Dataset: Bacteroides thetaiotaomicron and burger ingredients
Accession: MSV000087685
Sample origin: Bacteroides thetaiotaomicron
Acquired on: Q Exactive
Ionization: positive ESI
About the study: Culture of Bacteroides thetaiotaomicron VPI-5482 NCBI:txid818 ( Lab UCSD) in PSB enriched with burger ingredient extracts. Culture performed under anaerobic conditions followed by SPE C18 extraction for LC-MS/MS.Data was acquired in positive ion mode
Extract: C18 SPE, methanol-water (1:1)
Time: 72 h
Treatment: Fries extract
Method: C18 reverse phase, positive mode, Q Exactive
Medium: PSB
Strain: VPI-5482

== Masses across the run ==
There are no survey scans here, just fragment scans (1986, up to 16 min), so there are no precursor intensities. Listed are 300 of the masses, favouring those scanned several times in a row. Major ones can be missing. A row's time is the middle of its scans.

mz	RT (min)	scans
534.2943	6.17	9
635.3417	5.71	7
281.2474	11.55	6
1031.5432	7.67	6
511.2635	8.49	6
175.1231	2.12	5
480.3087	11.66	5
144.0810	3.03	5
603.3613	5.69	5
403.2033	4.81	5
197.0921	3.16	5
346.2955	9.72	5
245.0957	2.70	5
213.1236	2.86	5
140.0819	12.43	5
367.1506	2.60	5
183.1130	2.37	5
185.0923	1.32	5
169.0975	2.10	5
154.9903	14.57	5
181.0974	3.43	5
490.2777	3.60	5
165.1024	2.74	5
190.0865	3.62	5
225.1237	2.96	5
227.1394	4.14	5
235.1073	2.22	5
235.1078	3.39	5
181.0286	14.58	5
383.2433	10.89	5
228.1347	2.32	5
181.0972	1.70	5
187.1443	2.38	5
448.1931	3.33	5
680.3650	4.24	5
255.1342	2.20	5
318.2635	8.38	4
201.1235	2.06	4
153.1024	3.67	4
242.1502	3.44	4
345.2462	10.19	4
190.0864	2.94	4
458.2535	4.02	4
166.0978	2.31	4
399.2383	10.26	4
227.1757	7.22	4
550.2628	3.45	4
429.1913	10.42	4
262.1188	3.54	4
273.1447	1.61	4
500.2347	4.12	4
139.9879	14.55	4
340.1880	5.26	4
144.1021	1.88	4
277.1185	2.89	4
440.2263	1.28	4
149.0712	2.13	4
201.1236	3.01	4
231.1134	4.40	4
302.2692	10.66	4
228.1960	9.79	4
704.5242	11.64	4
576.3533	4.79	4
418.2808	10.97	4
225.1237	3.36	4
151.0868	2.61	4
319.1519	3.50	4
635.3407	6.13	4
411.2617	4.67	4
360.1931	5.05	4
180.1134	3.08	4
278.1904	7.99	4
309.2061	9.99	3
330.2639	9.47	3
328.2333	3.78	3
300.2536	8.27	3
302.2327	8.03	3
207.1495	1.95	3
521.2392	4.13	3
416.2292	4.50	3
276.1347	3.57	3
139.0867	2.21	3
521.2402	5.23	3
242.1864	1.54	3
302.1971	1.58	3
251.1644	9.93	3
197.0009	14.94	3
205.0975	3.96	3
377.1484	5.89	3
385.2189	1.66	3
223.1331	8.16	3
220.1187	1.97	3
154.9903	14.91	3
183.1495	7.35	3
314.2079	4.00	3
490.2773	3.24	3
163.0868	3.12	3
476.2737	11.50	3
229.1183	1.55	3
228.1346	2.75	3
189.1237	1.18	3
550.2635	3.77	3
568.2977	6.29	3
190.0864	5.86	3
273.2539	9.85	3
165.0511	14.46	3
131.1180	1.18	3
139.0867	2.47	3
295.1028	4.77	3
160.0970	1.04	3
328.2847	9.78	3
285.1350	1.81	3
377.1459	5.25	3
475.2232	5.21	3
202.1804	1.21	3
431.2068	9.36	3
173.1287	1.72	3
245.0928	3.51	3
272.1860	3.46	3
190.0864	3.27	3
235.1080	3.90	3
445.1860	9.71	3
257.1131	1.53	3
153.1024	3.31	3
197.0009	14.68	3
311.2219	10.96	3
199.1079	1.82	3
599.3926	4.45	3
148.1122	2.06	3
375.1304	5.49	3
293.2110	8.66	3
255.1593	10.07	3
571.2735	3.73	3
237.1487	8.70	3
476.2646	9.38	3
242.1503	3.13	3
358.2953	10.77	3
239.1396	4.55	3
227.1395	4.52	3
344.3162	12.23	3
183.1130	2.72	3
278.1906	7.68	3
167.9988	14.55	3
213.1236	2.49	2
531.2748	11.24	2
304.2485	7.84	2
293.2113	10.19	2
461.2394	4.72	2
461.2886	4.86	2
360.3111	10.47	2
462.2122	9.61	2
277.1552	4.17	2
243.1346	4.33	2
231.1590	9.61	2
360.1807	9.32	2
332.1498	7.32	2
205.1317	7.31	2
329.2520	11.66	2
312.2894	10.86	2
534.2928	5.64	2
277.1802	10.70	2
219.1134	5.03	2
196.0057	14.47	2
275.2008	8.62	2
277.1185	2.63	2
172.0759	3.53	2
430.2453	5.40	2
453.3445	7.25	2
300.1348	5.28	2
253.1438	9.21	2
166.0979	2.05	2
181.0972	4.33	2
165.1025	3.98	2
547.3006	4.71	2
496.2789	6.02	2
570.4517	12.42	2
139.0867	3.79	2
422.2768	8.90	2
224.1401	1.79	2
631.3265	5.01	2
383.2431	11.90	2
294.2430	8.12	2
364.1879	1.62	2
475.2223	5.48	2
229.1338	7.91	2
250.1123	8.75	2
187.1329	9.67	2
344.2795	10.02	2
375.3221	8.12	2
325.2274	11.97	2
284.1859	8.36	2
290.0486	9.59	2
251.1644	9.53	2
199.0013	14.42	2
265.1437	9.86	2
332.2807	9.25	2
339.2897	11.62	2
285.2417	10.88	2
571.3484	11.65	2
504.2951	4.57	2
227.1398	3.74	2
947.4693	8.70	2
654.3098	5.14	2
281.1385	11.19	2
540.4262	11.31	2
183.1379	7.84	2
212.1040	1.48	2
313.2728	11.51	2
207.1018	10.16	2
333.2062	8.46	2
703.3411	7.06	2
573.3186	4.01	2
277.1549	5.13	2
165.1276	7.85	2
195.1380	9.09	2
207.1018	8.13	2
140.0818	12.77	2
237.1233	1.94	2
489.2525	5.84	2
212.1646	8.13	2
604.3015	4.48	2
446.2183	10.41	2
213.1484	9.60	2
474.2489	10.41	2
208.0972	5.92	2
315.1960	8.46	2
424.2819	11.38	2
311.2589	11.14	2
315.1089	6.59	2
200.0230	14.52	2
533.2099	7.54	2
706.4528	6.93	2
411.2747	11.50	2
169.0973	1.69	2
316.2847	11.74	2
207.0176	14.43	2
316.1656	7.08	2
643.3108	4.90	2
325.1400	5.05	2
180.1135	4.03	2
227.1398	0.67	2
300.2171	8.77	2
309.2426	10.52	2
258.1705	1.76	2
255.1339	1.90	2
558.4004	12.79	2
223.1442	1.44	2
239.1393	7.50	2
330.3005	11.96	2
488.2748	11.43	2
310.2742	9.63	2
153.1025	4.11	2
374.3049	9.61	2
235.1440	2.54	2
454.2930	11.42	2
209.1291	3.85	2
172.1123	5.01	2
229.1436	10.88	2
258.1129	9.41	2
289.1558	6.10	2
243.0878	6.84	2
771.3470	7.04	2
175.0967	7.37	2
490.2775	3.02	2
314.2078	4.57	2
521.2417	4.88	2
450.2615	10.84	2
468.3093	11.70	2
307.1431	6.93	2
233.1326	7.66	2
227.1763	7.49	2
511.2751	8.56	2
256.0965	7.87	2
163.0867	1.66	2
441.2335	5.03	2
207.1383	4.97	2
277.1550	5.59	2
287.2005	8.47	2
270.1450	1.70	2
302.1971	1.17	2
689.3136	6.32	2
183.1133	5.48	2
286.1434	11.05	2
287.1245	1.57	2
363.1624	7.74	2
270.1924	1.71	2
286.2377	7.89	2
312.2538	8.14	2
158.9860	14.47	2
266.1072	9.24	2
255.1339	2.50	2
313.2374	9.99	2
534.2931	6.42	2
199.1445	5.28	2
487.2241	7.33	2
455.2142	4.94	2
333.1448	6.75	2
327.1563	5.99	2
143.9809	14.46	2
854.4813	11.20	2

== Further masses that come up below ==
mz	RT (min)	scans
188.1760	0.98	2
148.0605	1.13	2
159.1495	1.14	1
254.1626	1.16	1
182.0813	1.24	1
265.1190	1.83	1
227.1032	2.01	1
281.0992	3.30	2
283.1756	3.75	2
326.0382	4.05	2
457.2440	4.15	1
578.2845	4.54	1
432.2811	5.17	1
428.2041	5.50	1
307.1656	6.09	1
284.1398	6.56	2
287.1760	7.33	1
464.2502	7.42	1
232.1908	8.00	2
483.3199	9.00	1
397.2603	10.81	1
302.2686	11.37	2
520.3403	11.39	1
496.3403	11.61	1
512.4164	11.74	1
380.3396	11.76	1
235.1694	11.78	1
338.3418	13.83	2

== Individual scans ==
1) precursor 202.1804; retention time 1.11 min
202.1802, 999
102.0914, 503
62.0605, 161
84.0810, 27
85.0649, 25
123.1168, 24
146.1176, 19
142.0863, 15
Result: Putatively 4-Hydroxy-1-(2-hydroxyethyl)-2,2,6,6-tetramethylpiperidine (C11H23NO2, [M+H]+): OC1CC(C)(C)N(CCO)C(C)(C)C1.
Peaks: 62.0605 = C2H8NO+ (C9H16O lost); 84.0810 = C5H10N+ tetrahydropyridinium (piperidine type); 85.0649 = C5H9O+ (C6H15NO lost); 102.0914 = C5H12NO+ (C6H12O lost); 123.1168 = C9H15+; 146.1176 = C7H16NO2+ (C4H8 lost); 202.1802 = precursor

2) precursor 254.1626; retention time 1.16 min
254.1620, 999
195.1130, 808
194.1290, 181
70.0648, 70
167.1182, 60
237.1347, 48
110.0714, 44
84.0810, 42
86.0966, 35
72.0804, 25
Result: [M+H]+ of C11H19N5O2; a weak lead is Verpacamide A, NC(N)=NCCCC1NC(=O)C2CCCN2C1=O or something close to it. (p = 0.59).
Peaks: 70.0648 = C4H8N+ (C7H12N4O2 lost); 84.0810 = C5H10N+ (C6H10N4O2 lost); 86.0966 = C5H12N+ (C6H8N4O2 lost); 110.0714 = C5H8N3+ (C6H12N2O2 lost); 167.1182 = C9H15N2O+ (C2H5N3O lost); 194.1290 = C10H16N3O+ (CH4N2O lost); 195.1130 = C10H15N2O2+ (CH5N3 lost); 237.1347 = C11H17N4O2+ (NH3 lost); 254.1620 = precursor

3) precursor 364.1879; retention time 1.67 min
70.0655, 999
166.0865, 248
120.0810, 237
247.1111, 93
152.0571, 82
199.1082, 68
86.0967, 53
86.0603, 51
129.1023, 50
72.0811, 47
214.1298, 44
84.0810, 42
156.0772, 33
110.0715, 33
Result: [M+H]+ of C18H25N3O5; a weak lead is Pro-Thr-Phe, CC(O)C(NC(=O)C1CCCN1)C(=O)NC(Cc1ccccc1)C(=O)O or something close to it. (p = 0.67).
Peaks: 70.0655 = C4H8N+; 72.0811 = C4H10N+; 84.0810 = C5H10N+; 86.0603 = C4H8NO+; 86.0967 = C5H12N+; 120.0810 = C8H10N+; 129.1023 = C6H13N2O+; 166.0865 = C9H12NO2+ (C9H14N2O3 lost); 199.1082 = C9H15N2O3+ (C9H11NO2 lost)

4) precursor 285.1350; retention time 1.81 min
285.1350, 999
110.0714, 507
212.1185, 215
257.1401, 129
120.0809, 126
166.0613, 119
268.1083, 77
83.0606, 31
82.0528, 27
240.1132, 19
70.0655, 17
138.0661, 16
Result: Likely CYCLO(-HIS-PHE), O=C1NC(Cc2cnc[nH]2)C(=O)NC1Cc1ccccc1 or a close isomer (C15H16N4O2, [M+H]+). (p = 0.71). Class: Carboxylic acids and derivatives.
Peaks: 83.0606 = C4H7N2+; 110.0714 = C5H8N3+ (C10H9NO2 lost); 120.0809 = C8H10N+ (C7H7N3O2 lost); 166.0613 = C7H8N3O2+ (C8H9N lost); 212.1185 = C13H14N3+ (C2H3NO2 lost); 257.1401 = C14H17N4O+ (CO lost); 268.1083 = C15H14N3O2+ (NH3 lost); 285.1350 = precursor

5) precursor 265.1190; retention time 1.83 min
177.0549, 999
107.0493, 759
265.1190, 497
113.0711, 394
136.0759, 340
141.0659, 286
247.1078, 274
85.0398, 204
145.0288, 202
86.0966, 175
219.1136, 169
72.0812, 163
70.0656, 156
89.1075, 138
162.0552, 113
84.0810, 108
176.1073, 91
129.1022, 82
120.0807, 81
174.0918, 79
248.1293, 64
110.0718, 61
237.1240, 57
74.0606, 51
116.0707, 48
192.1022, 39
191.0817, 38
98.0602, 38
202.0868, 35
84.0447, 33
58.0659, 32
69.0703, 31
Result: [M+H]+ of C13H16N2O4; a weak lead is CC(O)C1NC(=O)C(Cc2ccc(O)cc2)NC1=O or something close to it. (p = 0.68). Class: Carboxylic acids and derivatives.
Peaks: 70.0656 = C4H8N+ (C9H9NO4 lost); 72.0812 = C4H10N+ (C9H7NO4 lost); 74.0606 = C3H8NO+ (C10H9NO3 lost); 84.0810 = C5H10N+ (C8H7NO4 lost); 85.0398 = C3H5N2O+ (C10H12O3 lost); 86.0966 = C5H12N+ (C8H5NO4 lost); 107.0493 = C7H7O+ (C6H10N2O3 lost); 113.0711 = C5H9N2O+ (C8H8O3 lost); 116.0707 = C5H10NO2+ (C8H7NO2 lost); 120.0807 = C8H10N+ (C5H7NO4 lost); 129.1022 = C6H13N2O+ (C7H4O3 lost); 136.0759 = C8H10NO+ (C5H7NO3 lost); 141.0659 = C6H9N2O2+ (C7H8O2 lost); 145.0288 = C9H5O2+ (C4H12N2O2 lost); 162.0552 = C9H8NO2+ (C4H9NO2 lost); 174.0918 = C11H12NO+ (C2H5NO3 lost); 176.1073 = C11H14NO+ (C2H3NO3 lost); 177.0549 = C10H9O3+ (C3H8N2O lost); 219.1136 = C12H15N2O2+ (CH2O2 lost); 237.1240 = C12H17N2O3+ (CO lost); 247.1078 = C13H15N2O3+ (H2O lost); 265.1190 = precursor

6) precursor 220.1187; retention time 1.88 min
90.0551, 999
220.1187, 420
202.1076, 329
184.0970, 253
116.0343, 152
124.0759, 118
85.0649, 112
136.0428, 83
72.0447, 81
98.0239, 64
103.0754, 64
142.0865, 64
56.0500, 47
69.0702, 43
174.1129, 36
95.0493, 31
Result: [M+H]+ of pantothenic acid (C9H17NO5); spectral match. CC(C)(CO)C(O)C(=O)NCCC(=O)O. Belongs to Organooxygen compounds.
Peaks: 69.0702 = C5H9+ (C4H9NO5 lost); 72.0447 = C3H6NO+ (C6H12O4 lost); 85.0649 = C5H9O+ (C4H9NO4 lost); 90.0551 = C3H8NO2+ (C6H10O3 lost); 95.0493 = C6H7O+; 98.0239 = C4H4NO2+; 103.0754 = C5H11O2+ from *C(O)C(C)(C)CO; 116.0343 = C4H6NO3+ from *C(=O)NCCC(=O)O; 124.0759 = C7H10NO+; 142.0865 = C7H12NO2+ (C2H6O3 lost); 174.1129 = C8H16NO3+ (CH2O2 lost); 184.0970 = C9H14NO3+ (2 H2O lost); 202.1076 = C9H16NO4+ (H2O lost); 220.1187 = precursor

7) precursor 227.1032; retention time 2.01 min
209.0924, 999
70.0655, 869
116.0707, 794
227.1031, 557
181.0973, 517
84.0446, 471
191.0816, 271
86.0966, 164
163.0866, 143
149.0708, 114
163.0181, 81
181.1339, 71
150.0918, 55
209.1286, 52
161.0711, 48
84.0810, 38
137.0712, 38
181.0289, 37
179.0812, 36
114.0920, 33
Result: Formula C10H14N2O4, ion [M+H]+. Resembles PyroGlu-Pro (C1(C(=O)O)CCCN1C(=O)C1CCC(=O)N1) but not peak for peak; possibly an isomer.
Peaks: 70.0655 = C4H8N+ (C6H7NO4 lost); 84.0446 = C4H6NO+ (C6H9NO3 lost); 84.0810 = C5H10N+ (C5H5NO4 lost); 86.0966 = C5H12N+ (C5H3NO4 lost); 114.0920 = C6H12NO+ (C4H3NO3 lost); 116.0707 = C5H10NO2+ (C5H5NO2 lost); 181.0973 = C9H13N2O2+ (CH2O2 lost); 209.0924 = C10H13N2O3+ (H2O lost); 227.1031 = precursor

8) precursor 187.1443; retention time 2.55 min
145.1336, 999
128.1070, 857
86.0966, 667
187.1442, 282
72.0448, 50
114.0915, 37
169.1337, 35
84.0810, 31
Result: Neutral formula C9H18N2O2 ([M+H]+); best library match N-(5-acetamidopentyl)acetamide, SMILES CC(=O)NCCCCCNC(C)=O. Belongs to Organic acids and derivatives > Carboxylic acids and derivatives.
Peaks: 72.0448 = C3H6NO+ (C6H13NO lost); 86.0966 = C5H12N+ (C4H7NO2 lost); 128.1070 = C7H14NO+ from *CCCCCNC(C)=O; 145.1336 = C7H17N2O+ (C2H2O lost); 169.1337 = C9H17N2O+ (H2O lost); 187.1442 = precursor

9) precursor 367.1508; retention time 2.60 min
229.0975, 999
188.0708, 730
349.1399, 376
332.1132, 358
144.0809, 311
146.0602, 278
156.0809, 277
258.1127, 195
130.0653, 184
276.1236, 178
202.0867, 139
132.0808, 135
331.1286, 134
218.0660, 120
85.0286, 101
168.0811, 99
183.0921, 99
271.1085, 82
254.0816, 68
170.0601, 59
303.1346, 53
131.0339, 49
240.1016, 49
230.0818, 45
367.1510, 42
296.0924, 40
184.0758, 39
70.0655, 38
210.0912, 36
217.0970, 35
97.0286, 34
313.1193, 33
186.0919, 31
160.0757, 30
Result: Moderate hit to 1-beta-D-Glucopyranosyl-L-tryptophan, NC(Cc1cn(C2OC(CO)C(O)C(O)C2O)c2ccccc12)C(=O)O; C17H22N2O7 as [M+H]+. The formula is firmer than the structure.
Peaks: 85.0286 = C4H5O2+; 130.0653 = C9H8N+; 132.0808 = C9H10N+; 144.0809 = C10H10N+; 146.0602 = C9H8NO+; 156.0809 = C11H10N+; 160.0757 = C10H10NO+; 168.0811 = C12H10N+ (C5H13NO7 lost); 170.0601 = C11H8NO+ (C6H15NO6 lost); 183.0921 = C12H11N2+ (C5H12O7 lost); 184.0758 = C12H10NO+ (C5H13NO6 lost); 186.0919 = C12H12NO+ (C5H11NO6 lost); 188.0708 = C11H10NO2+ (C6H13NO5 lost); 202.0867 = C12H12NO2+ (C5H11NO5 lost); 210.0912 = C14H12NO+; 218.0660 = C8H12NO6+ (C9H11NO lost); 229.0975 = C13H13N2O2+ (C4H10O5 lost); 230.0818 = C13H12NO3+ (C4H11NO4 lost); 240.1016 = C15H14NO2+; 258.1127 = C15H16NO3+ (C2H7NO4 lost); 276.1236 = C15H18NO4+ (C2H5NO3 lost); 303.1346 = C16H19N2O4+ (CH2O2 + H2O lost); 332.1132 = C17H18NO6+ (H2O + NH3 lost); 367.1510 = precursor

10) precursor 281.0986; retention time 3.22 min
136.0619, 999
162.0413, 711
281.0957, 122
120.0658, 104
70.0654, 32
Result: [M+H]+ of C10H12N6O4; best candidate, uncertain: 3-hydroxy-2-(7H-purin-6-ylcarbamoylamino)butanoic acid, CC(O)C(NC(=O)Nc1ncnc2nc[nH]c12)C(=O)O. (p = 0.66).
Peaks: 120.0658 = C4H10NO3+ (C6H3N5O lost); 136.0619 = C5H6N5+ (C5H7NO4 lost); 162.0413 = C6H4N5O+ (C4H9NO3 lost)
Possible structures for C10H12N6O4 [M+H]+ (probability): 0.66 3-hydroxy-2-(7H-purin-6-ylcarbamoylamino)butanoic acid, CC(O)C(NC(=O)Nc1ncnc2nc[nH]c12)C(=O)O; 0.34 something else

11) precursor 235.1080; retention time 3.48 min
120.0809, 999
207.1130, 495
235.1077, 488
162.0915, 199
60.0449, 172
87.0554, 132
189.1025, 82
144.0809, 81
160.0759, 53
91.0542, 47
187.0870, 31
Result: [M+H]+ of C12H14N2O3; a weak lead is CYCLO(-PHE-SER), O=C1NC(Cc2ccccc2)C(=O)NC1CO or something close to it. (p = 0.63). Class: Carboxylic acids and derivatives.
Peaks: 60.0449 = C2H6NO+ (C10H9NO2 lost); 87.0554 = C3H7N2O+ (C9H8O2 lost); 91.0542 = C7H7+ (C5H8N2O3 lost); 120.0809 = C8H10N+ (C4H5NO3 lost); 144.0809 = C10H10N+ (C2H5NO3 lost); 160.0759 = C10H10NO+ (C2H5NO2 lost); 162.0915 = C10H12NO+ (C2H3NO2 lost); 189.1025 = C11H13N2O+ (CH2O2 lost); 207.1130 = C11H15N2O2+ (CO lost); 235.1077 = precursor

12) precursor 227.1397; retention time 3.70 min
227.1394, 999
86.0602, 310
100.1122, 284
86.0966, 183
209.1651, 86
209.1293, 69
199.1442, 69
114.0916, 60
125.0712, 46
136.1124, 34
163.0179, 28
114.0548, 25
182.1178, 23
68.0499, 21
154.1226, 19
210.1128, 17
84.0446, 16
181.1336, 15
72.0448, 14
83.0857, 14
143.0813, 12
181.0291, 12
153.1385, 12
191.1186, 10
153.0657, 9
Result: Tentative: cyclo(L-Leu-L-4-Hyp) (C11H18N2O3, [M+H]+), CC(C)CC1NC(=O)C2CC(O)CN2C1=O, or a close isomer. (Organic acids and derivatives / Carboxylic acids and derivatives).
Peaks: 68.0499 = C4H6N+ (C7H13NO3 lost); 72.0448 = C3H6NO+ (C8H13NO2 lost); 86.0602 = C4H8NO+ (C7H11NO2 lost); 86.0966 = C5H12N+ (C6H7NO3 lost); 114.0548 = C5H8NO2+ (C6H11NO lost); 114.0916 = C6H12NO+ (C5H7NO2 lost); 136.1124 = C9H14N+ (C2H5NO3 lost); 143.0813 = C6H11N2O2+ (C5H8O lost); 153.1385 = C9H17N2+ (C2H2O3 lost); 154.1226 = C9H16NO+ (C2H3NO2 lost); 181.1336 = C10H17N2O+ (CH2O2 lost); 182.1178 = C10H16NO2+ (CH3NO lost); 199.1442 = C10H19N2O2+ (CO lost); 210.1128 = C11H16NO3+ (NH3 lost); 227.1394 = precursor

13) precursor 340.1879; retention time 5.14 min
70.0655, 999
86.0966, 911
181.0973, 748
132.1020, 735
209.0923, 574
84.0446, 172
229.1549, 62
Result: [M+H]+ of C16H25N3O5; a weak lead is CCC(C)C(NC(=O)C1CCC(=O)N1)C(=O)N1CCCC1C(=O)O or something close to it. (p = 0.51).
Peaks: 70.0655 = C4H8N+; 84.0446 = C4H6NO+; 86.0966 = C5H12N+; 132.1020 = C6H14NO2+; 181.0973 = C9H13N2O2+ (C7H13NO3 lost); 209.0923 = C10H13N2O3+ (C6H13NO2 lost); 229.1549 = C11H21N2O3+ (C5H5NO2 lost)
Possible structures for C16H25N3O5 [M+H]+ (probability): 0.06 CCC(C)C(NC(=O)C1CCC(=O)N1)C(=O)N1CCCC1C(=O)O; 0.03 CC(C)CC(NC(=O)C1CCCN1C(=O)C1CCC(=O)N1)C(=O)O (in silico); 0.03 CCC(C)C(NC(=O)C1CCCN1C(=O)C1CCC(=O)N1)C(=O)O (in silico); 0.88 something else

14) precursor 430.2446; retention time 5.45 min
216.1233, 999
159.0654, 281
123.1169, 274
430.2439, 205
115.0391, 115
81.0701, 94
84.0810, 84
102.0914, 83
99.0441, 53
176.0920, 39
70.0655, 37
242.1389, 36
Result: [M+H]+ of C21H35NO8, probably COC(=O)CCC(=O)OCCN1C(C)(C)CC(OC(=O)CCC(=O)OC)CC1(C)C. (p = 0.77). Class: Carboxylic acids and derivatives.
Peaks: 81.0701 = C6H9+; 84.0810 = C5H10N+ tetrahydropyridinium (piperidine type); 99.0441 = C5H7O2+; 102.0914 = C5H12NO+; 115.0391 = C5H7O3+ from *C(=O)CCC(=O)OC; 123.1169 = C9H15+; 159.0654 = C7H11O4+ from *CCOC(=O)CCC(=O)OC; 216.1233 = C10H18NO4+; 430.2439 = precursor
Possible structures for C21H35NO8 [M+H]+ (probability): 0.77 COC(=O)CCC(=O)OCCN1C(C)(C)CC(OC(=O)CCC(=O)OC)CC1(C)C; 0.23 something else

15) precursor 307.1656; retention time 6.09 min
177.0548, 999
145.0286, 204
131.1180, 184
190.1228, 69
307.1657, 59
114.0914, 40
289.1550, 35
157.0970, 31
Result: Neutral formula C16H22N2O4 ([M+H]+); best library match N-(4-acetamidobutyl)-3-(4-hydroxy-3-methoxyphenyl)prop-2-enamide, SMILES COc1cc(C=CC(=O)NCCCCNC(C)=O)ccc1O. (Cinnamic acids and derivatives).
Peaks: 114.0914 = C6H12NO+ from *CCCCNC(C)=O; 131.1180 = C6H15N2O+ from *NCCCCNC(C)=O; 145.0286 = C9H5O2+ (C7H18N2O2 lost); 157.0970 = C7H13N2O2+ from *C(=O)NCCCCNC(C)=O; 177.0548 = C10H9O3+ feruloyl acylium; 307.1657 = precursor

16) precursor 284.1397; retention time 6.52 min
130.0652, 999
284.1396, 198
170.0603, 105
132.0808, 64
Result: Putatively cyclo(L-Trp-L-Pro) (C16H17N3O2, [M+H]+): O=C1NC(Cc2c[nH]c3ccccc23)C(=O)N2CCCC12. Belongs to Organic acids and derivatives > Carboxylic acids and derivatives.
Peaks: 130.0652 = C9H8N+ indolylmethyl (quinolinium); 132.0808 = C9H10N+ from *Cc1c[nH]c2ccccc12; 170.0603 = C11H8NO+ (C5H10N2O lost); 284.1396 = precursor

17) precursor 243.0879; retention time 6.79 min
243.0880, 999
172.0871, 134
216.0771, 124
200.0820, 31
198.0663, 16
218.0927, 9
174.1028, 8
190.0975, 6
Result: [M+H]+, C12H10N4O2, Cc1cc2nc3nc(O)nc(O)c3nc2cc1C, lumichrome [level 2]. Belongs to Organoheterocyclic compounds / Pteridines and derivatives.
Peaks: 172.0871 = C10H10N3+ (C2HNO2 lost); 198.0663 = C11H8N3O+ (CH3NO lost); 200.0820 = C11H10N3O+ (HNCO lost); 216.0771 = C11H10N3O2+ (HCN lost); 243.0880 = precursor

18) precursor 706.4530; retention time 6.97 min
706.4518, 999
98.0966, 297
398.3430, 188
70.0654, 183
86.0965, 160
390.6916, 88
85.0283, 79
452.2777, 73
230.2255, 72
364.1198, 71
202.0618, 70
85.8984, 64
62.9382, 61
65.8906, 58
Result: [M+H]+ of C39H63NO10; a weak lead is beta-Chaconine, CC1CCC2C(C)C3C(CC4C5CC=C6CC(OC7OC(CO)C(O)C(O)C7OC7OC(C)C(O)C(O)C7O)CCC6(C)C5CCC43C)N2C1 or something close to it. (p = 0.69).
Peaks: 70.0654 = C4H8N+; 85.0283 = C4H5O2+; 86.0965 = C5H12N+; 98.0966 = C6H12N+; 202.0618 = C12H10O3+•; 364.1198 = C21H18NO5+; 398.3430 = C27H44NO+; 452.2777 = C25H40O7+•; 706.4518 = precursor
Possible structures for C39H63NO10 [M+H]+ (probability): 0.31 beta-Chaconine, CC1CCC2C(C)C3C(CC4C5CC=C6CC(OC7OC(CO)C(O)C(O)C7OC7OC(C)C(O)C(O)C7O)CCC6(C)C5CCC43C)N2C1; 0.11 beta2-Chaconine, CC1CCC2C(C)C3C(CC4C5CC=C6CC(OC7OC(CO)C(OC8OC(C)C(O)C(O)C8O)C(O)C7O)CCC6(C)C5CCC43C)N2C1; 0.11 CC1CCC(C(C)C2(C)CCC3C2=CCC2C3CC=C3CC(OC4OC(CO)C(O)C(O)C4OC4OC(C)C(O)C(O)C4O)CCC32C)NC1; 0.47 something else

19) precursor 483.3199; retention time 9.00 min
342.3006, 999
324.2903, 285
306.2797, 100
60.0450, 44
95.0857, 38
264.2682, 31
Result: Likely the lipid PE-Cer 20:0;O3 (C22H47N2O7P, [M+H]+). (p = 0.75).
Peaks: 60.0450 = C2H6NO+; 306.2797 = C20H36NO+; 324.2903 = C20H38NO2+; 342.3006 = C20H40NO3+ (C2H8NO4P lost)

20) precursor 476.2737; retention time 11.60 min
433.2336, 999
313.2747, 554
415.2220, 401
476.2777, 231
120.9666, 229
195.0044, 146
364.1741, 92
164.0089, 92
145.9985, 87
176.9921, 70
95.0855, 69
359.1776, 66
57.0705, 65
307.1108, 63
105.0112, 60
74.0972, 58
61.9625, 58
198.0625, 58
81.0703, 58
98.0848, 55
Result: Lipid LPE 16:0 (C21H44NO7P, [M+Na]+), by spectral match. Class: lysophosphatidylethanolamine.
Peaks: 145.9985 = C2H6NNaO3P+; 164.0089 = C2H8NNaO4P+; 176.9921 = C3H7NaO5P+; 313.2747 = C19H37O3+ (C2H7NNaO4P lost); 415.2220 = C19H37NaO6P+ (C2H7NO lost); 433.2336 = C19H39NaO7P+ (C2H5N lost); 476.2777 = precursor

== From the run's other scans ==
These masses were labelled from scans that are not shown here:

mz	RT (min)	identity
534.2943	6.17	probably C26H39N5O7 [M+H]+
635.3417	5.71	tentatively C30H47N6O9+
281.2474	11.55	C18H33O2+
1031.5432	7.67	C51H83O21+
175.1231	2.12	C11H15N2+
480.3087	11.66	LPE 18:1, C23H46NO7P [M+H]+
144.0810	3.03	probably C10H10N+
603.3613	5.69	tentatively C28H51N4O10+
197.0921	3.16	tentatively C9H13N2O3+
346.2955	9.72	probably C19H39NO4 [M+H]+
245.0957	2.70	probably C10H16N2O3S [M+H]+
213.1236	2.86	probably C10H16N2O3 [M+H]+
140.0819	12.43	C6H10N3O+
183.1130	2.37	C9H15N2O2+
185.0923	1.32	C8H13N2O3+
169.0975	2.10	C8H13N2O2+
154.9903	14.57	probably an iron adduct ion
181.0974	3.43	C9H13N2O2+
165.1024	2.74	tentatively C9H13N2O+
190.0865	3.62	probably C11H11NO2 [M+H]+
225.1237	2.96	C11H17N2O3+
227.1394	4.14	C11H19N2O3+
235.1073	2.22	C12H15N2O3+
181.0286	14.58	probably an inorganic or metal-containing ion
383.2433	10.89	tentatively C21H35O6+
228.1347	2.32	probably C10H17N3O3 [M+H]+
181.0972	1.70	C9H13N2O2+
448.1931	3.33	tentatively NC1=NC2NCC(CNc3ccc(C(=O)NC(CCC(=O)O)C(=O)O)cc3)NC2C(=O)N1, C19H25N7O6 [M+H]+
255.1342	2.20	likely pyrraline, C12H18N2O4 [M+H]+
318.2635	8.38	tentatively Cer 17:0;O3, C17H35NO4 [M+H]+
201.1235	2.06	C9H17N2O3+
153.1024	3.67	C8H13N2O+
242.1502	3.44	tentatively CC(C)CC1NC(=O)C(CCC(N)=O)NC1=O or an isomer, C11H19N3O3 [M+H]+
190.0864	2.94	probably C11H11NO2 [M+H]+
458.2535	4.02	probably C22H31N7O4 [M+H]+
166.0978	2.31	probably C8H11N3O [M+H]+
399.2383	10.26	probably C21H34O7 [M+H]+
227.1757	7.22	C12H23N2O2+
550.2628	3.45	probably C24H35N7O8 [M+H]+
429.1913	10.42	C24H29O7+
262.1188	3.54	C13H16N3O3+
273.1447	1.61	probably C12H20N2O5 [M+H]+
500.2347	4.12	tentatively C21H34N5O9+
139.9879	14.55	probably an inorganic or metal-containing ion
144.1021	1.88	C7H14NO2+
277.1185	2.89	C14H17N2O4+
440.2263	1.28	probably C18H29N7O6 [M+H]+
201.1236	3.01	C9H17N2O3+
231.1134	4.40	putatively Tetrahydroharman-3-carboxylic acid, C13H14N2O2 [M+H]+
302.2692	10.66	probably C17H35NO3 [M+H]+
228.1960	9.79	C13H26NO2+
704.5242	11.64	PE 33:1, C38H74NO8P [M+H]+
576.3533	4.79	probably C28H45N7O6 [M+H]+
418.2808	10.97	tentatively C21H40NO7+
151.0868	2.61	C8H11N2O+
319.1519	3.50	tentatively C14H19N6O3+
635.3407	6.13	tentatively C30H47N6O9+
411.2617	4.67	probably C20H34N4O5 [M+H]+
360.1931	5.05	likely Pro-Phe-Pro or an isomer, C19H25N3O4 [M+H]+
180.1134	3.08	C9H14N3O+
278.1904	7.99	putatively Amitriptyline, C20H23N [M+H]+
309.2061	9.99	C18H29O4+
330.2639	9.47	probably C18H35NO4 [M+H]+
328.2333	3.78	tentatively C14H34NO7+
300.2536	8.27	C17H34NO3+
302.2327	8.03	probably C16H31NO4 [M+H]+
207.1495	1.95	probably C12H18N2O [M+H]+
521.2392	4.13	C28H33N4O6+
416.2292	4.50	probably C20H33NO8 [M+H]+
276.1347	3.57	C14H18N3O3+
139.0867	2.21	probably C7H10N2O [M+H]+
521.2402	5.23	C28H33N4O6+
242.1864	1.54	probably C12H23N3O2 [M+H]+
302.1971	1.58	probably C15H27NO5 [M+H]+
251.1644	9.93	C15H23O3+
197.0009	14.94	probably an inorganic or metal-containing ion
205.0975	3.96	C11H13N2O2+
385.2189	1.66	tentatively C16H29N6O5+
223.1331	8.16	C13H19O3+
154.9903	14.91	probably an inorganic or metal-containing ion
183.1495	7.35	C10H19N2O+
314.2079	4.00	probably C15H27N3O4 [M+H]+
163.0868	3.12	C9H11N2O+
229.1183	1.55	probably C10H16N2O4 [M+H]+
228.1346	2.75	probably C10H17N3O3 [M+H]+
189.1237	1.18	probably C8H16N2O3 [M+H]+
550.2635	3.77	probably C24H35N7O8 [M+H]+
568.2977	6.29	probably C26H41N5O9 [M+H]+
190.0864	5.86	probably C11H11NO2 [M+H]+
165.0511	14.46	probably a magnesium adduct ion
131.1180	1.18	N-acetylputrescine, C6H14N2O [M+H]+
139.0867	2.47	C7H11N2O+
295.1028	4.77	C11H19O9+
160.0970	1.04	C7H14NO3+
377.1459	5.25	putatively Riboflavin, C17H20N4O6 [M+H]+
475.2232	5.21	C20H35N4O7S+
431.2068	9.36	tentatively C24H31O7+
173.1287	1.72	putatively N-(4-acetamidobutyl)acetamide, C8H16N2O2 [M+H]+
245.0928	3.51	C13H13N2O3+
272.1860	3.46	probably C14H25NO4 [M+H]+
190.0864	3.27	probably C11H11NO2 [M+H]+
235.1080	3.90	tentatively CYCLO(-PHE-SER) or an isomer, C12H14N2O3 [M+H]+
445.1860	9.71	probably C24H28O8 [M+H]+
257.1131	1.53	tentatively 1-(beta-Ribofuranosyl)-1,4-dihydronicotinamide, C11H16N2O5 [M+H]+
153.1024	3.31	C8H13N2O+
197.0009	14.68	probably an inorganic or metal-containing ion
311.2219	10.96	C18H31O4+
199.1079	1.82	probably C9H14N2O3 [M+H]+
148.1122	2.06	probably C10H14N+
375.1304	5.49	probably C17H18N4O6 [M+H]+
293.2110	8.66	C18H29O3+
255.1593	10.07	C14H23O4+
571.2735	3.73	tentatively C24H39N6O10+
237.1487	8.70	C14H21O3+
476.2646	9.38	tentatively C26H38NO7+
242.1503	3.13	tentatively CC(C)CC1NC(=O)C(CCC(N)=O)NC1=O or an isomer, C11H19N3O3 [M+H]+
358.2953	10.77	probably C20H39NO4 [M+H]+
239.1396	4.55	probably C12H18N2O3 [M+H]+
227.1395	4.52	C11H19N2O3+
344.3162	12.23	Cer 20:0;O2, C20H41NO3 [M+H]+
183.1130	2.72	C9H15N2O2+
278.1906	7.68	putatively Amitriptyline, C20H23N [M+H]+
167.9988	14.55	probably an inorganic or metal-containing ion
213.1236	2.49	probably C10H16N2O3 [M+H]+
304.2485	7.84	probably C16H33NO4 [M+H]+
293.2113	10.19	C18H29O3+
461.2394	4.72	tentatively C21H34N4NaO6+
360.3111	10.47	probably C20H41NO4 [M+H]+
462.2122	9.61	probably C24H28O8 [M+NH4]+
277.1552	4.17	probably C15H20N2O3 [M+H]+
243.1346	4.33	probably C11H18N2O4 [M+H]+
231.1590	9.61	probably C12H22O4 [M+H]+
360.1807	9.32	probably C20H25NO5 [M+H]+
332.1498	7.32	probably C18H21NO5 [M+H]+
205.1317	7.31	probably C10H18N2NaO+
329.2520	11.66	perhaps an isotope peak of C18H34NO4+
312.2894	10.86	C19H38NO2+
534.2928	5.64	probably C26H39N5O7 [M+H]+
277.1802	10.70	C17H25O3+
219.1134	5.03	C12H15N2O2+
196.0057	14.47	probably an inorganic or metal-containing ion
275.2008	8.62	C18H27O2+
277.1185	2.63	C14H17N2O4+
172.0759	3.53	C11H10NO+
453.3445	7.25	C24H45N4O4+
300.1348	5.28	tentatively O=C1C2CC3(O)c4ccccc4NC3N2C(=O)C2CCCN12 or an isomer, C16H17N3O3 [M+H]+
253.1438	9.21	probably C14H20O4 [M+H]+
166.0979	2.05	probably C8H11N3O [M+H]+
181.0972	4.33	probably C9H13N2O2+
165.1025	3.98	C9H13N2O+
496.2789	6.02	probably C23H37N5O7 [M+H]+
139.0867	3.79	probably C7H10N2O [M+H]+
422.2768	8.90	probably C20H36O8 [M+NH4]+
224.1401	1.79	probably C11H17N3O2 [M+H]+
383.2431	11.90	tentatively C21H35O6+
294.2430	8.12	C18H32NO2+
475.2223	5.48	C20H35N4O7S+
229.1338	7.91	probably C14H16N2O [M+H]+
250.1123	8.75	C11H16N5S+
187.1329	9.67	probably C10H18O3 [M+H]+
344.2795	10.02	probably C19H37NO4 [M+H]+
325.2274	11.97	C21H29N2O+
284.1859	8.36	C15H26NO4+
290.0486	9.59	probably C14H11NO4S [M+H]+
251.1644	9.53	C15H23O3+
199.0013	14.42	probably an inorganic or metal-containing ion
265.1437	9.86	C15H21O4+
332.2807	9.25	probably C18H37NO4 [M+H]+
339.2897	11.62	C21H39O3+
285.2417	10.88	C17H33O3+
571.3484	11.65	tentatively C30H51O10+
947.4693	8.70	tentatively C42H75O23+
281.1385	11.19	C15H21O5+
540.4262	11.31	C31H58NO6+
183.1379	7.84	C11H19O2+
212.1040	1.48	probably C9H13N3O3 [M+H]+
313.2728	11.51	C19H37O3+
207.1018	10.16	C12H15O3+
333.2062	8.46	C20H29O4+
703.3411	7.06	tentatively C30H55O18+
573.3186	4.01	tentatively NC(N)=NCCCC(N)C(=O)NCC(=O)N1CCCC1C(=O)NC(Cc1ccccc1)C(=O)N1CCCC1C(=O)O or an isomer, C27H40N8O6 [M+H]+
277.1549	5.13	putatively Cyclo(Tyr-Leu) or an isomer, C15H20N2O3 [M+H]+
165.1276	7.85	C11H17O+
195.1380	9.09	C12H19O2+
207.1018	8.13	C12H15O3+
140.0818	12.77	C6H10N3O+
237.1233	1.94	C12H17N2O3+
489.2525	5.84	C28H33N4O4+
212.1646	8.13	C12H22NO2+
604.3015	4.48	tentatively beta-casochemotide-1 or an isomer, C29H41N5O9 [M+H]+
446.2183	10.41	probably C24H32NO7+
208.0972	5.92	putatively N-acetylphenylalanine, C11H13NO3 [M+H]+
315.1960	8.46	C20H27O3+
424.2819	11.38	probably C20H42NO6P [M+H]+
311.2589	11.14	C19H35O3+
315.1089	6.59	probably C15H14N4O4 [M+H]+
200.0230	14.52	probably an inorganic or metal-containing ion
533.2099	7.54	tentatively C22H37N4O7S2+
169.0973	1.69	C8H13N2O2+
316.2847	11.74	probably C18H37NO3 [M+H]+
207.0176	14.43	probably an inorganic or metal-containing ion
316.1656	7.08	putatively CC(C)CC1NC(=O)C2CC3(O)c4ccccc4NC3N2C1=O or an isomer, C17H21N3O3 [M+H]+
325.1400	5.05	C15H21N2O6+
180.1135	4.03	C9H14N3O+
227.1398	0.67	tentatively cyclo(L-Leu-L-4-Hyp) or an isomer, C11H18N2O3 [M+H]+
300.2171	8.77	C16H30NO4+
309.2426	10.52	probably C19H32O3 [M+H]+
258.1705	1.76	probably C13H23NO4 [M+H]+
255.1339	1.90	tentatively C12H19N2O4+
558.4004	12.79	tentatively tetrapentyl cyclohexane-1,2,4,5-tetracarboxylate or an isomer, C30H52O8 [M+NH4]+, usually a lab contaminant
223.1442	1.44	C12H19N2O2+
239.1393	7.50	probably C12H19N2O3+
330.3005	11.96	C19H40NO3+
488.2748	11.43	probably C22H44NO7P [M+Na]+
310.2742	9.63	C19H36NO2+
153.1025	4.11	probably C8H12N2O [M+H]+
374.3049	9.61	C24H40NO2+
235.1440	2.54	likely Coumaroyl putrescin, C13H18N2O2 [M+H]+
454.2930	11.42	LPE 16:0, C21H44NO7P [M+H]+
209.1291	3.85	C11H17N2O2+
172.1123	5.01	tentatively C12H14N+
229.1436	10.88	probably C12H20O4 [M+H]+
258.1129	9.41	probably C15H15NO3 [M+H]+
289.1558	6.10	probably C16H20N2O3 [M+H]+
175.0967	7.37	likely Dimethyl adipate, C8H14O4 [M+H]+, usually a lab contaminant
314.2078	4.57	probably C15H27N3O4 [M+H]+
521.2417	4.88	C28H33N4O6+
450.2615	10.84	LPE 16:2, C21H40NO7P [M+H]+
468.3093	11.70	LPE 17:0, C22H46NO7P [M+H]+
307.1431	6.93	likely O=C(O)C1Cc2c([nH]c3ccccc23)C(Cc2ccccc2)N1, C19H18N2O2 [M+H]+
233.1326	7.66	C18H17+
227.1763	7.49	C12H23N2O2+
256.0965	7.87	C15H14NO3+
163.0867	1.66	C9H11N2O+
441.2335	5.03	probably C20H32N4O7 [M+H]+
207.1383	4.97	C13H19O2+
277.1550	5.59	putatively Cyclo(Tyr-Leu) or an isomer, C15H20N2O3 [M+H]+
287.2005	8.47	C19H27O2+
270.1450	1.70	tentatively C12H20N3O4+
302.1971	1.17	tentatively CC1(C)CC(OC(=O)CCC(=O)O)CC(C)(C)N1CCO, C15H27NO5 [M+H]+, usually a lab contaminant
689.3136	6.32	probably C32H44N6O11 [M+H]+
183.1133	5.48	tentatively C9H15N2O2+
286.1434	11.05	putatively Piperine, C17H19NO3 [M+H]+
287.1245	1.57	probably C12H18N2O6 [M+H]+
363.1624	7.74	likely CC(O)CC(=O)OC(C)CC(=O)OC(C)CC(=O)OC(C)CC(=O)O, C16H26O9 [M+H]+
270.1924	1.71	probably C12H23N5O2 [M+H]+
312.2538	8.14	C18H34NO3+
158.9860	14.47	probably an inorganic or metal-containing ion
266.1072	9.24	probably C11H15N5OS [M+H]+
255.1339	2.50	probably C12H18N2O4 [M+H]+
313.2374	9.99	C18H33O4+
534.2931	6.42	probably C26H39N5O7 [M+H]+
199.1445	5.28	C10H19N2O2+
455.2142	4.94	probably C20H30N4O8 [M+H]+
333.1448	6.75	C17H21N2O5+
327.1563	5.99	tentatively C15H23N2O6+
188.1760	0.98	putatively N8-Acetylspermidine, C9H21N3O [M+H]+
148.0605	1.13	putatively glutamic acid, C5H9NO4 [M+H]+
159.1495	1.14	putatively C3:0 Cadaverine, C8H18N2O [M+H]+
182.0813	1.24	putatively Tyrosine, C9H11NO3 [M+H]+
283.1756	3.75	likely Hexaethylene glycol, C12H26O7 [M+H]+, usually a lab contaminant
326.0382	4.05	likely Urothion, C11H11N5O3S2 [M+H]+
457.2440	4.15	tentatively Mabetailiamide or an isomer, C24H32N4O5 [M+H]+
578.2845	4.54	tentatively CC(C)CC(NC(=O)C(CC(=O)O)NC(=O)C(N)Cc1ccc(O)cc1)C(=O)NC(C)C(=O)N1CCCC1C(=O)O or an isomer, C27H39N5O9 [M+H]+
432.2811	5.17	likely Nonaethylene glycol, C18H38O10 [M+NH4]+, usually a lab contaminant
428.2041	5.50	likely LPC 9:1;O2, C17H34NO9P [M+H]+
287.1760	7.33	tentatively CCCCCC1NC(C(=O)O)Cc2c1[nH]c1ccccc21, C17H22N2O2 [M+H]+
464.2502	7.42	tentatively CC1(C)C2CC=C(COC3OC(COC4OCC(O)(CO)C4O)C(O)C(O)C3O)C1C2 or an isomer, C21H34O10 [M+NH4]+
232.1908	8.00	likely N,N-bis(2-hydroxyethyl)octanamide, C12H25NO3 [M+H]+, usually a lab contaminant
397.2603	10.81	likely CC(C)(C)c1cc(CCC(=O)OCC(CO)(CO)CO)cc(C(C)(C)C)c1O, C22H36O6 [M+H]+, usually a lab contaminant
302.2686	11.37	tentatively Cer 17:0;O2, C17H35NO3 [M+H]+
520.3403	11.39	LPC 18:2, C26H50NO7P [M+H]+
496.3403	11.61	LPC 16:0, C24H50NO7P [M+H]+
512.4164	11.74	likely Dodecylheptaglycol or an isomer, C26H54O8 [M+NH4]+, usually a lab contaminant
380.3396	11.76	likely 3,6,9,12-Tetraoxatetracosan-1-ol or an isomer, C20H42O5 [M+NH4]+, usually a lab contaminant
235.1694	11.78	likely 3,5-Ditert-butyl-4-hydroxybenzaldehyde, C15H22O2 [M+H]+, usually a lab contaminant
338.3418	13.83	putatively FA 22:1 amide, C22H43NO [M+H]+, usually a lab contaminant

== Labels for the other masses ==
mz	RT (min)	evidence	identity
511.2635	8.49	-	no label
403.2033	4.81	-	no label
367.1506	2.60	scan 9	tentatively 1-beta-D-Glucopyranosyl-L-tryptophan or an isomer, C17H22N2O7 [M+H]+
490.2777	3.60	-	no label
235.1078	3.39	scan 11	tentatively CYCLO(-PHE-SER) or an isomer, C12H14N2O3 [M+H]+
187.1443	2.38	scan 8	putatively N-(5-acetamidopentyl)acetamide, C9H18N2O2 [M+H]+
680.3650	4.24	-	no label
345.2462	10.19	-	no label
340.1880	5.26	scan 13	tentatively CCC(C)C(NC(=O)C1CCC(=O)N1)C(=O)N1CCCC1C(=O)O or an isomer, C16H25N3O5 [M+H]+
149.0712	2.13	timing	probably [M+H-NH3]+ of the molecule that gives 166.0979 (C8H11N3O)
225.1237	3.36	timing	probably [M+H-NH3]+ of the molecule that gives 242.1502 (tentatively CC(C)CC1NC(=O)C(CCC(N)=O)NC1=O or an isomer)
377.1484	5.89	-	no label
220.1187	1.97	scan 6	putatively pantothenic acid, C9H17NO5 [M+H]+
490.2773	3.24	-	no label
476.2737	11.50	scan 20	putatively LPE 16:0, C21H44NO7P [M+Na]+
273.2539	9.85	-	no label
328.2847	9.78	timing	probably [M+H-H2O]+ of the molecule that gives 346.2955 (C19H39NO4)
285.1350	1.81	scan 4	likely CYCLO(-HIS-PHE) or an isomer, C15H16N4O2 [M+H]+
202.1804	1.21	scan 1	putatively 4-Hydroxy-1-(2-hydroxyethyl)-2,2,6,6-tetramethylpiperidine, C11H23NO2 [M+H]+, usually a lab contaminant
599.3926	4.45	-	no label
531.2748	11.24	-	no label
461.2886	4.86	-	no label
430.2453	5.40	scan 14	likely COC(=O)CCC(=O)OCCN1C(C)(C)CC(OC(=O)CCC(=O)OC)CC1(C)C, C21H35NO8 [M+H]+, usually a lab contaminant
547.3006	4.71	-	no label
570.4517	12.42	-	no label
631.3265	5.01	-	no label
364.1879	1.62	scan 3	tentatively Pro-Thr-Phe or an isomer, C18H25N3O5 [M+H]+
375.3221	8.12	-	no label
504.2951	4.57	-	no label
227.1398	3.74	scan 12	tentatively cyclo(L-Leu-L-4-Hyp) or an isomer, C11H18N2O3 [M+H]+
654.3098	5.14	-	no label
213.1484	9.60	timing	probably [M+H-H2O]+ of the molecule that gives 231.1590 (C12H22O4)
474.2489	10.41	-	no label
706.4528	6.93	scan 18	tentatively beta-Chaconine or an isomer, C39H63NO10 [M+H]+
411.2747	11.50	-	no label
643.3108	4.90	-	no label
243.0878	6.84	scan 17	putatively lumichrome, C12H10N4O2 [M+H]+
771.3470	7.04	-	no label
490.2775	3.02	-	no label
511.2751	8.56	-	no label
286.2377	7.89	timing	probably [M+H-H2O]+ of the molecule that gives 304.2485 (C16H33NO4)
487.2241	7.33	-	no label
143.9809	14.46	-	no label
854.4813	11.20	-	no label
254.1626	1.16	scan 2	tentatively Verpacamide A or an isomer, C11H19N5O2 [M+H]+
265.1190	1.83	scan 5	tentatively CC(O)C1NC(=O)C(Cc2ccc(O)cc2)NC1=O or an isomer, C13H16N2O4 [M+H]+
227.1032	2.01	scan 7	tentatively PyroGlu-Pro or an isomer, C10H14N2O4 [M+H]+
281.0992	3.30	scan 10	tentatively 3-hydroxy-2-(7H-purin-6-ylcarbamoylamino)butanoic acid, C10H12N6O4 [M+H]+
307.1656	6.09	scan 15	putatively N-(4-acetamidobutyl)-3-(4-hydroxy-3-methoxyphenyl)prop-2-enamide, C16H22N2O4 [M+H]+
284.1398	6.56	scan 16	putatively cyclo(L-Trp-L-Pro), C16H17N3O2 [M+H]+
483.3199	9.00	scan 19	likely PE-Cer 20:0;O3, C22H47N2O7P [M+H]+

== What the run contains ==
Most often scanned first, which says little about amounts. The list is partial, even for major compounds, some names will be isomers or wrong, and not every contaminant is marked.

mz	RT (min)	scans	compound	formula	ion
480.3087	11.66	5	LPE 18:1	C23H46NO7P	[M+H]+
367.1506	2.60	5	tentatively 1-beta-D-Glucopyranosyl-L-tryptophan or an isomer	C17H22N2O7	[M+H]+
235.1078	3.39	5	tentatively CYCLO(-PHE-SER) or an isomer	C12H14N2O3	[M+H]+
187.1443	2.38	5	putatively N-(5-acetamidopentyl)acetamide	C9H18N2O2	[M+H]+
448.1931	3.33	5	tentatively NC1=NC2NCC(CNc3ccc(C(=O)NC(CCC(=O)O)C(=O)O)cc3)NC2C(=O)N1	C19H25N7O6	[M+H]+
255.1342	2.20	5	likely pyrraline	C12H18N2O4	[M+H]+
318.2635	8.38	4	tentatively Cer 17:0;O3	C17H35NO4	[M+H]+
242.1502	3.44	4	tentatively CC(C)CC1NC(=O)C(CCC(N)=O)NC1=O or an isomer	C11H19N3O3	[M+H]+
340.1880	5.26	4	tentatively CCC(C)C(NC(=O)C1CCC(=O)N1)C(=O)N1CCCC1C(=O)O or an isomer	C16H25N3O5	[M+H]+
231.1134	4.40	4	putatively Tetrahydroharman-3-carboxylic acid	C13H14N2O2	[M+H]+
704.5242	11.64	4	PE 33:1	C38H74NO8P	[M+H]+
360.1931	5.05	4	likely Pro-Phe-Pro or an isomer	C19H25N3O4	[M+H]+
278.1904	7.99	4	putatively Amitriptyline	C20H23N	[M+H]+
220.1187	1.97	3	putatively pantothenic acid	C9H17NO5	[M+H]+
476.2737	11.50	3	putatively LPE 16:0	C21H44NO7P	[M+Na]+
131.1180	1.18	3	N-acetylputrescine	C6H14N2O	[M+H]+
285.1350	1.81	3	likely CYCLO(-HIS-PHE) or an isomer	C15H16N4O2	[M+H]+
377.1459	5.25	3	putatively Riboflavin	C17H20N4O6	[M+H]+
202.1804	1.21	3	putatively 4-Hydroxy-1-(2-hydroxyethyl)-2,2,6,6-tetramethylpiperidine, usually a lab contaminant	C11H23NO2	[M+H]+
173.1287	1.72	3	putatively N-(4-acetamidobutyl)acetamide	C8H16N2O2	[M+H]+
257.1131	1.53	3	tentatively 1-(beta-Ribofuranosyl)-1,4-dihydronicotinamide	C11H16N2O5	[M+H]+
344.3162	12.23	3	Cer 20:0;O2	C20H41NO3	[M+H]+
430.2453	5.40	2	likely COC(=O)CCC(=O)OCCN1C(C)(C)CC(OC(=O)CCC(=O)OC)CC1(C)C, usually a lab contaminant	C21H35NO8	[M+H]+
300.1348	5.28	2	tentatively O=C1C2CC3(O)c4ccccc4NC3N2C(=O)C2CCCN12 or an isomer	C16H17N3O3	[M+H]+
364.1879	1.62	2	tentatively Pro-Thr-Phe or an isomer	C18H25N3O5	[M+H]+
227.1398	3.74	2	tentatively cyclo(L-Leu-L-4-Hyp) or an isomer	C11H18N2O3	[M+H]+
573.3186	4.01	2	tentatively NC(N)=NCCCC(N)C(=O)NCC(=O)N1CCCC1C(=O)NC(Cc1ccccc1)C(=O)N1CCCC1C(=O)O or an isomer	C27H40N8O6	[M+H]+
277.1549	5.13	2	putatively Cyclo(Tyr-Leu) or an isomer	C15H20N2O3	[M+H]+
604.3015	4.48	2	tentatively beta-casochemotide-1 or an isomer	C29H41N5O9	[M+H]+
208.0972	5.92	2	putatively N-acetylphenylalanine	C11H13NO3	[M+H]+
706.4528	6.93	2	tentatively beta-Chaconine or an isomer	C39H63NO10	[M+H]+
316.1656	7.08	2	putatively CC(C)CC1NC(=O)C2CC3(O)c4ccccc4NC3N2C1=O or an isomer	C17H21N3O3	[M+H]+
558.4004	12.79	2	tentatively tetrapentyl cyclohexane-1,2,4,5-tetracarboxylate or an isomer, usually a lab contaminant	C30H52O8	[M+NH4]+
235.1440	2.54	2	likely Coumaroyl putrescin	C13H18N2O2	[M+H]+
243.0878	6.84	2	putatively lumichrome	C12H10N4O2	[M+H]+
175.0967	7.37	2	likely Dimethyl adipate, usually a lab contaminant	C8H14O4	[M+H]+
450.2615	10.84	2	LPE 16:2	C21H40NO7P	[M+H]+
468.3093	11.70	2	LPE 17:0	C22H46NO7P	[M+H]+
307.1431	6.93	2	likely O=C(O)C1Cc2c([nH]c3ccccc23)C(Cc2ccccc2)N1	C19H18N2O2	[M+H]+
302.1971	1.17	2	tentatively CC1(C)CC(OC(=O)CCC(=O)O)CC(C)(C)N1CCO, usually a lab contaminant	C15H27NO5	[M+H]+
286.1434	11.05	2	putatively Piperine	C17H19NO3	[M+H]+
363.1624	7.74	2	likely CC(O)CC(=O)OC(C)CC(=O)OC(C)CC(=O)OC(C)CC(=O)O	C16H26O9	[M+H]+
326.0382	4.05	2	likely Urothion	C11H11N5O3S2	[M+H]+
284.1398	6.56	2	putatively cyclo(L-Trp-L-Pro)	C16H17N3O2	[M+H]+
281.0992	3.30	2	tentatively 3-hydroxy-2-(7H-purin-6-ylcarbamoylamino)butanoic acid	C10H12N6O4	[M+H]+
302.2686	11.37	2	tentatively Cer 17:0;O2	C17H35NO3	[M+H]+
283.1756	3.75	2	likely Hexaethylene glycol, usually a lab contaminant	C12H26O7	[M+H]+
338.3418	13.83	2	putatively FA 22:1 amide, usually a lab contaminant	C22H43NO	[M+H]+
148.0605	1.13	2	putatively glutamic acid	C5H9NO4	[M+H]+
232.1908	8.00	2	likely N,N-bis(2-hydroxyethyl)octanamide, usually a lab contaminant	C12H25NO3	[M+H]+
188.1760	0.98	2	putatively N8-Acetylspermidine	C9H21N3O	[M+H]+
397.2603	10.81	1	likely CC(C)(C)c1cc(CCC(=O)OCC(CO)(CO)CO)cc(C(C)(C)C)c1O, usually a lab contaminant	C22H36O6	[M+H]+
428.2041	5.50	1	likely LPC 9:1;O2	C17H34NO9P	[M+H]+
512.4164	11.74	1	likely Dodecylheptaglycol or an isomer, usually a lab contaminant	C26H54O8	[M+NH4]+
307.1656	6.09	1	putatively N-(4-acetamidobutyl)-3-(4-hydroxy-3-methoxyphenyl)prop-2-enamide	C16H22N2O4	[M+H]+
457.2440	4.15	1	tentatively Mabetailiamide or an isomer	C24H32N4O5	[M+H]+
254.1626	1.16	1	tentatively Verpacamide A or an isomer	C11H19N5O2	[M+H]+
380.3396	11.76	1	likely 3,6,9,12-Tetraoxatetracosan-1-ol or an isomer, usually a lab contaminant	C20H42O5	[M+NH4]+
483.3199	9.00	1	likely PE-Cer 20:0;O3	C22H47N2O7P	[M+H]+
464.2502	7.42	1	tentatively CC1(C)C2CC=C(COC3OC(COC4OCC(O)(CO)C4O)C(O)C(O)C3O)C1C2 or an isomer	C21H34O10	[M+NH4]+
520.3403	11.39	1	LPC 18:2	C26H50NO7P	[M+H]+
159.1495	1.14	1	putatively C3:0 Cadaverine	C8H18N2O	[M+H]+
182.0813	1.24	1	putatively Tyrosine	C9H11NO3	[M+H]+
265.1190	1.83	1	tentatively CC(O)C1NC(=O)C(Cc2ccc(O)cc2)NC1=O or an isomer	C13H16N2O4	[M+H]+
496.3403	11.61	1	LPC 16:0	C24H50NO7P	[M+H]+
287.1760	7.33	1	tentatively CCCCCC1NC(C(=O)O)Cc2c1[nH]c1ccccc21	C17H22N2O2	[M+H]+
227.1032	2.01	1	tentatively PyroGlu-Pro or an isomer	C10H14N2O4	[M+H]+
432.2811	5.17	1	likely Nonaethylene glycol, usually a lab contaminant	C18H38O10	[M+NH4]+
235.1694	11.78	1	likely 3,5-Ditert-butyl-4-hydroxybenzaldehyde, usually a lab contaminant	C15H22O2	[M+H]+
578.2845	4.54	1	tentatively CC(C)CC(NC(=O)C(CC(=O)O)NC(=O)C(N)Cc1ccc(O)cc1)C(=O)NC(C)C(=O)N1CCCC1C(=O)O or an isomer	C27H39N5O9	[M+H]+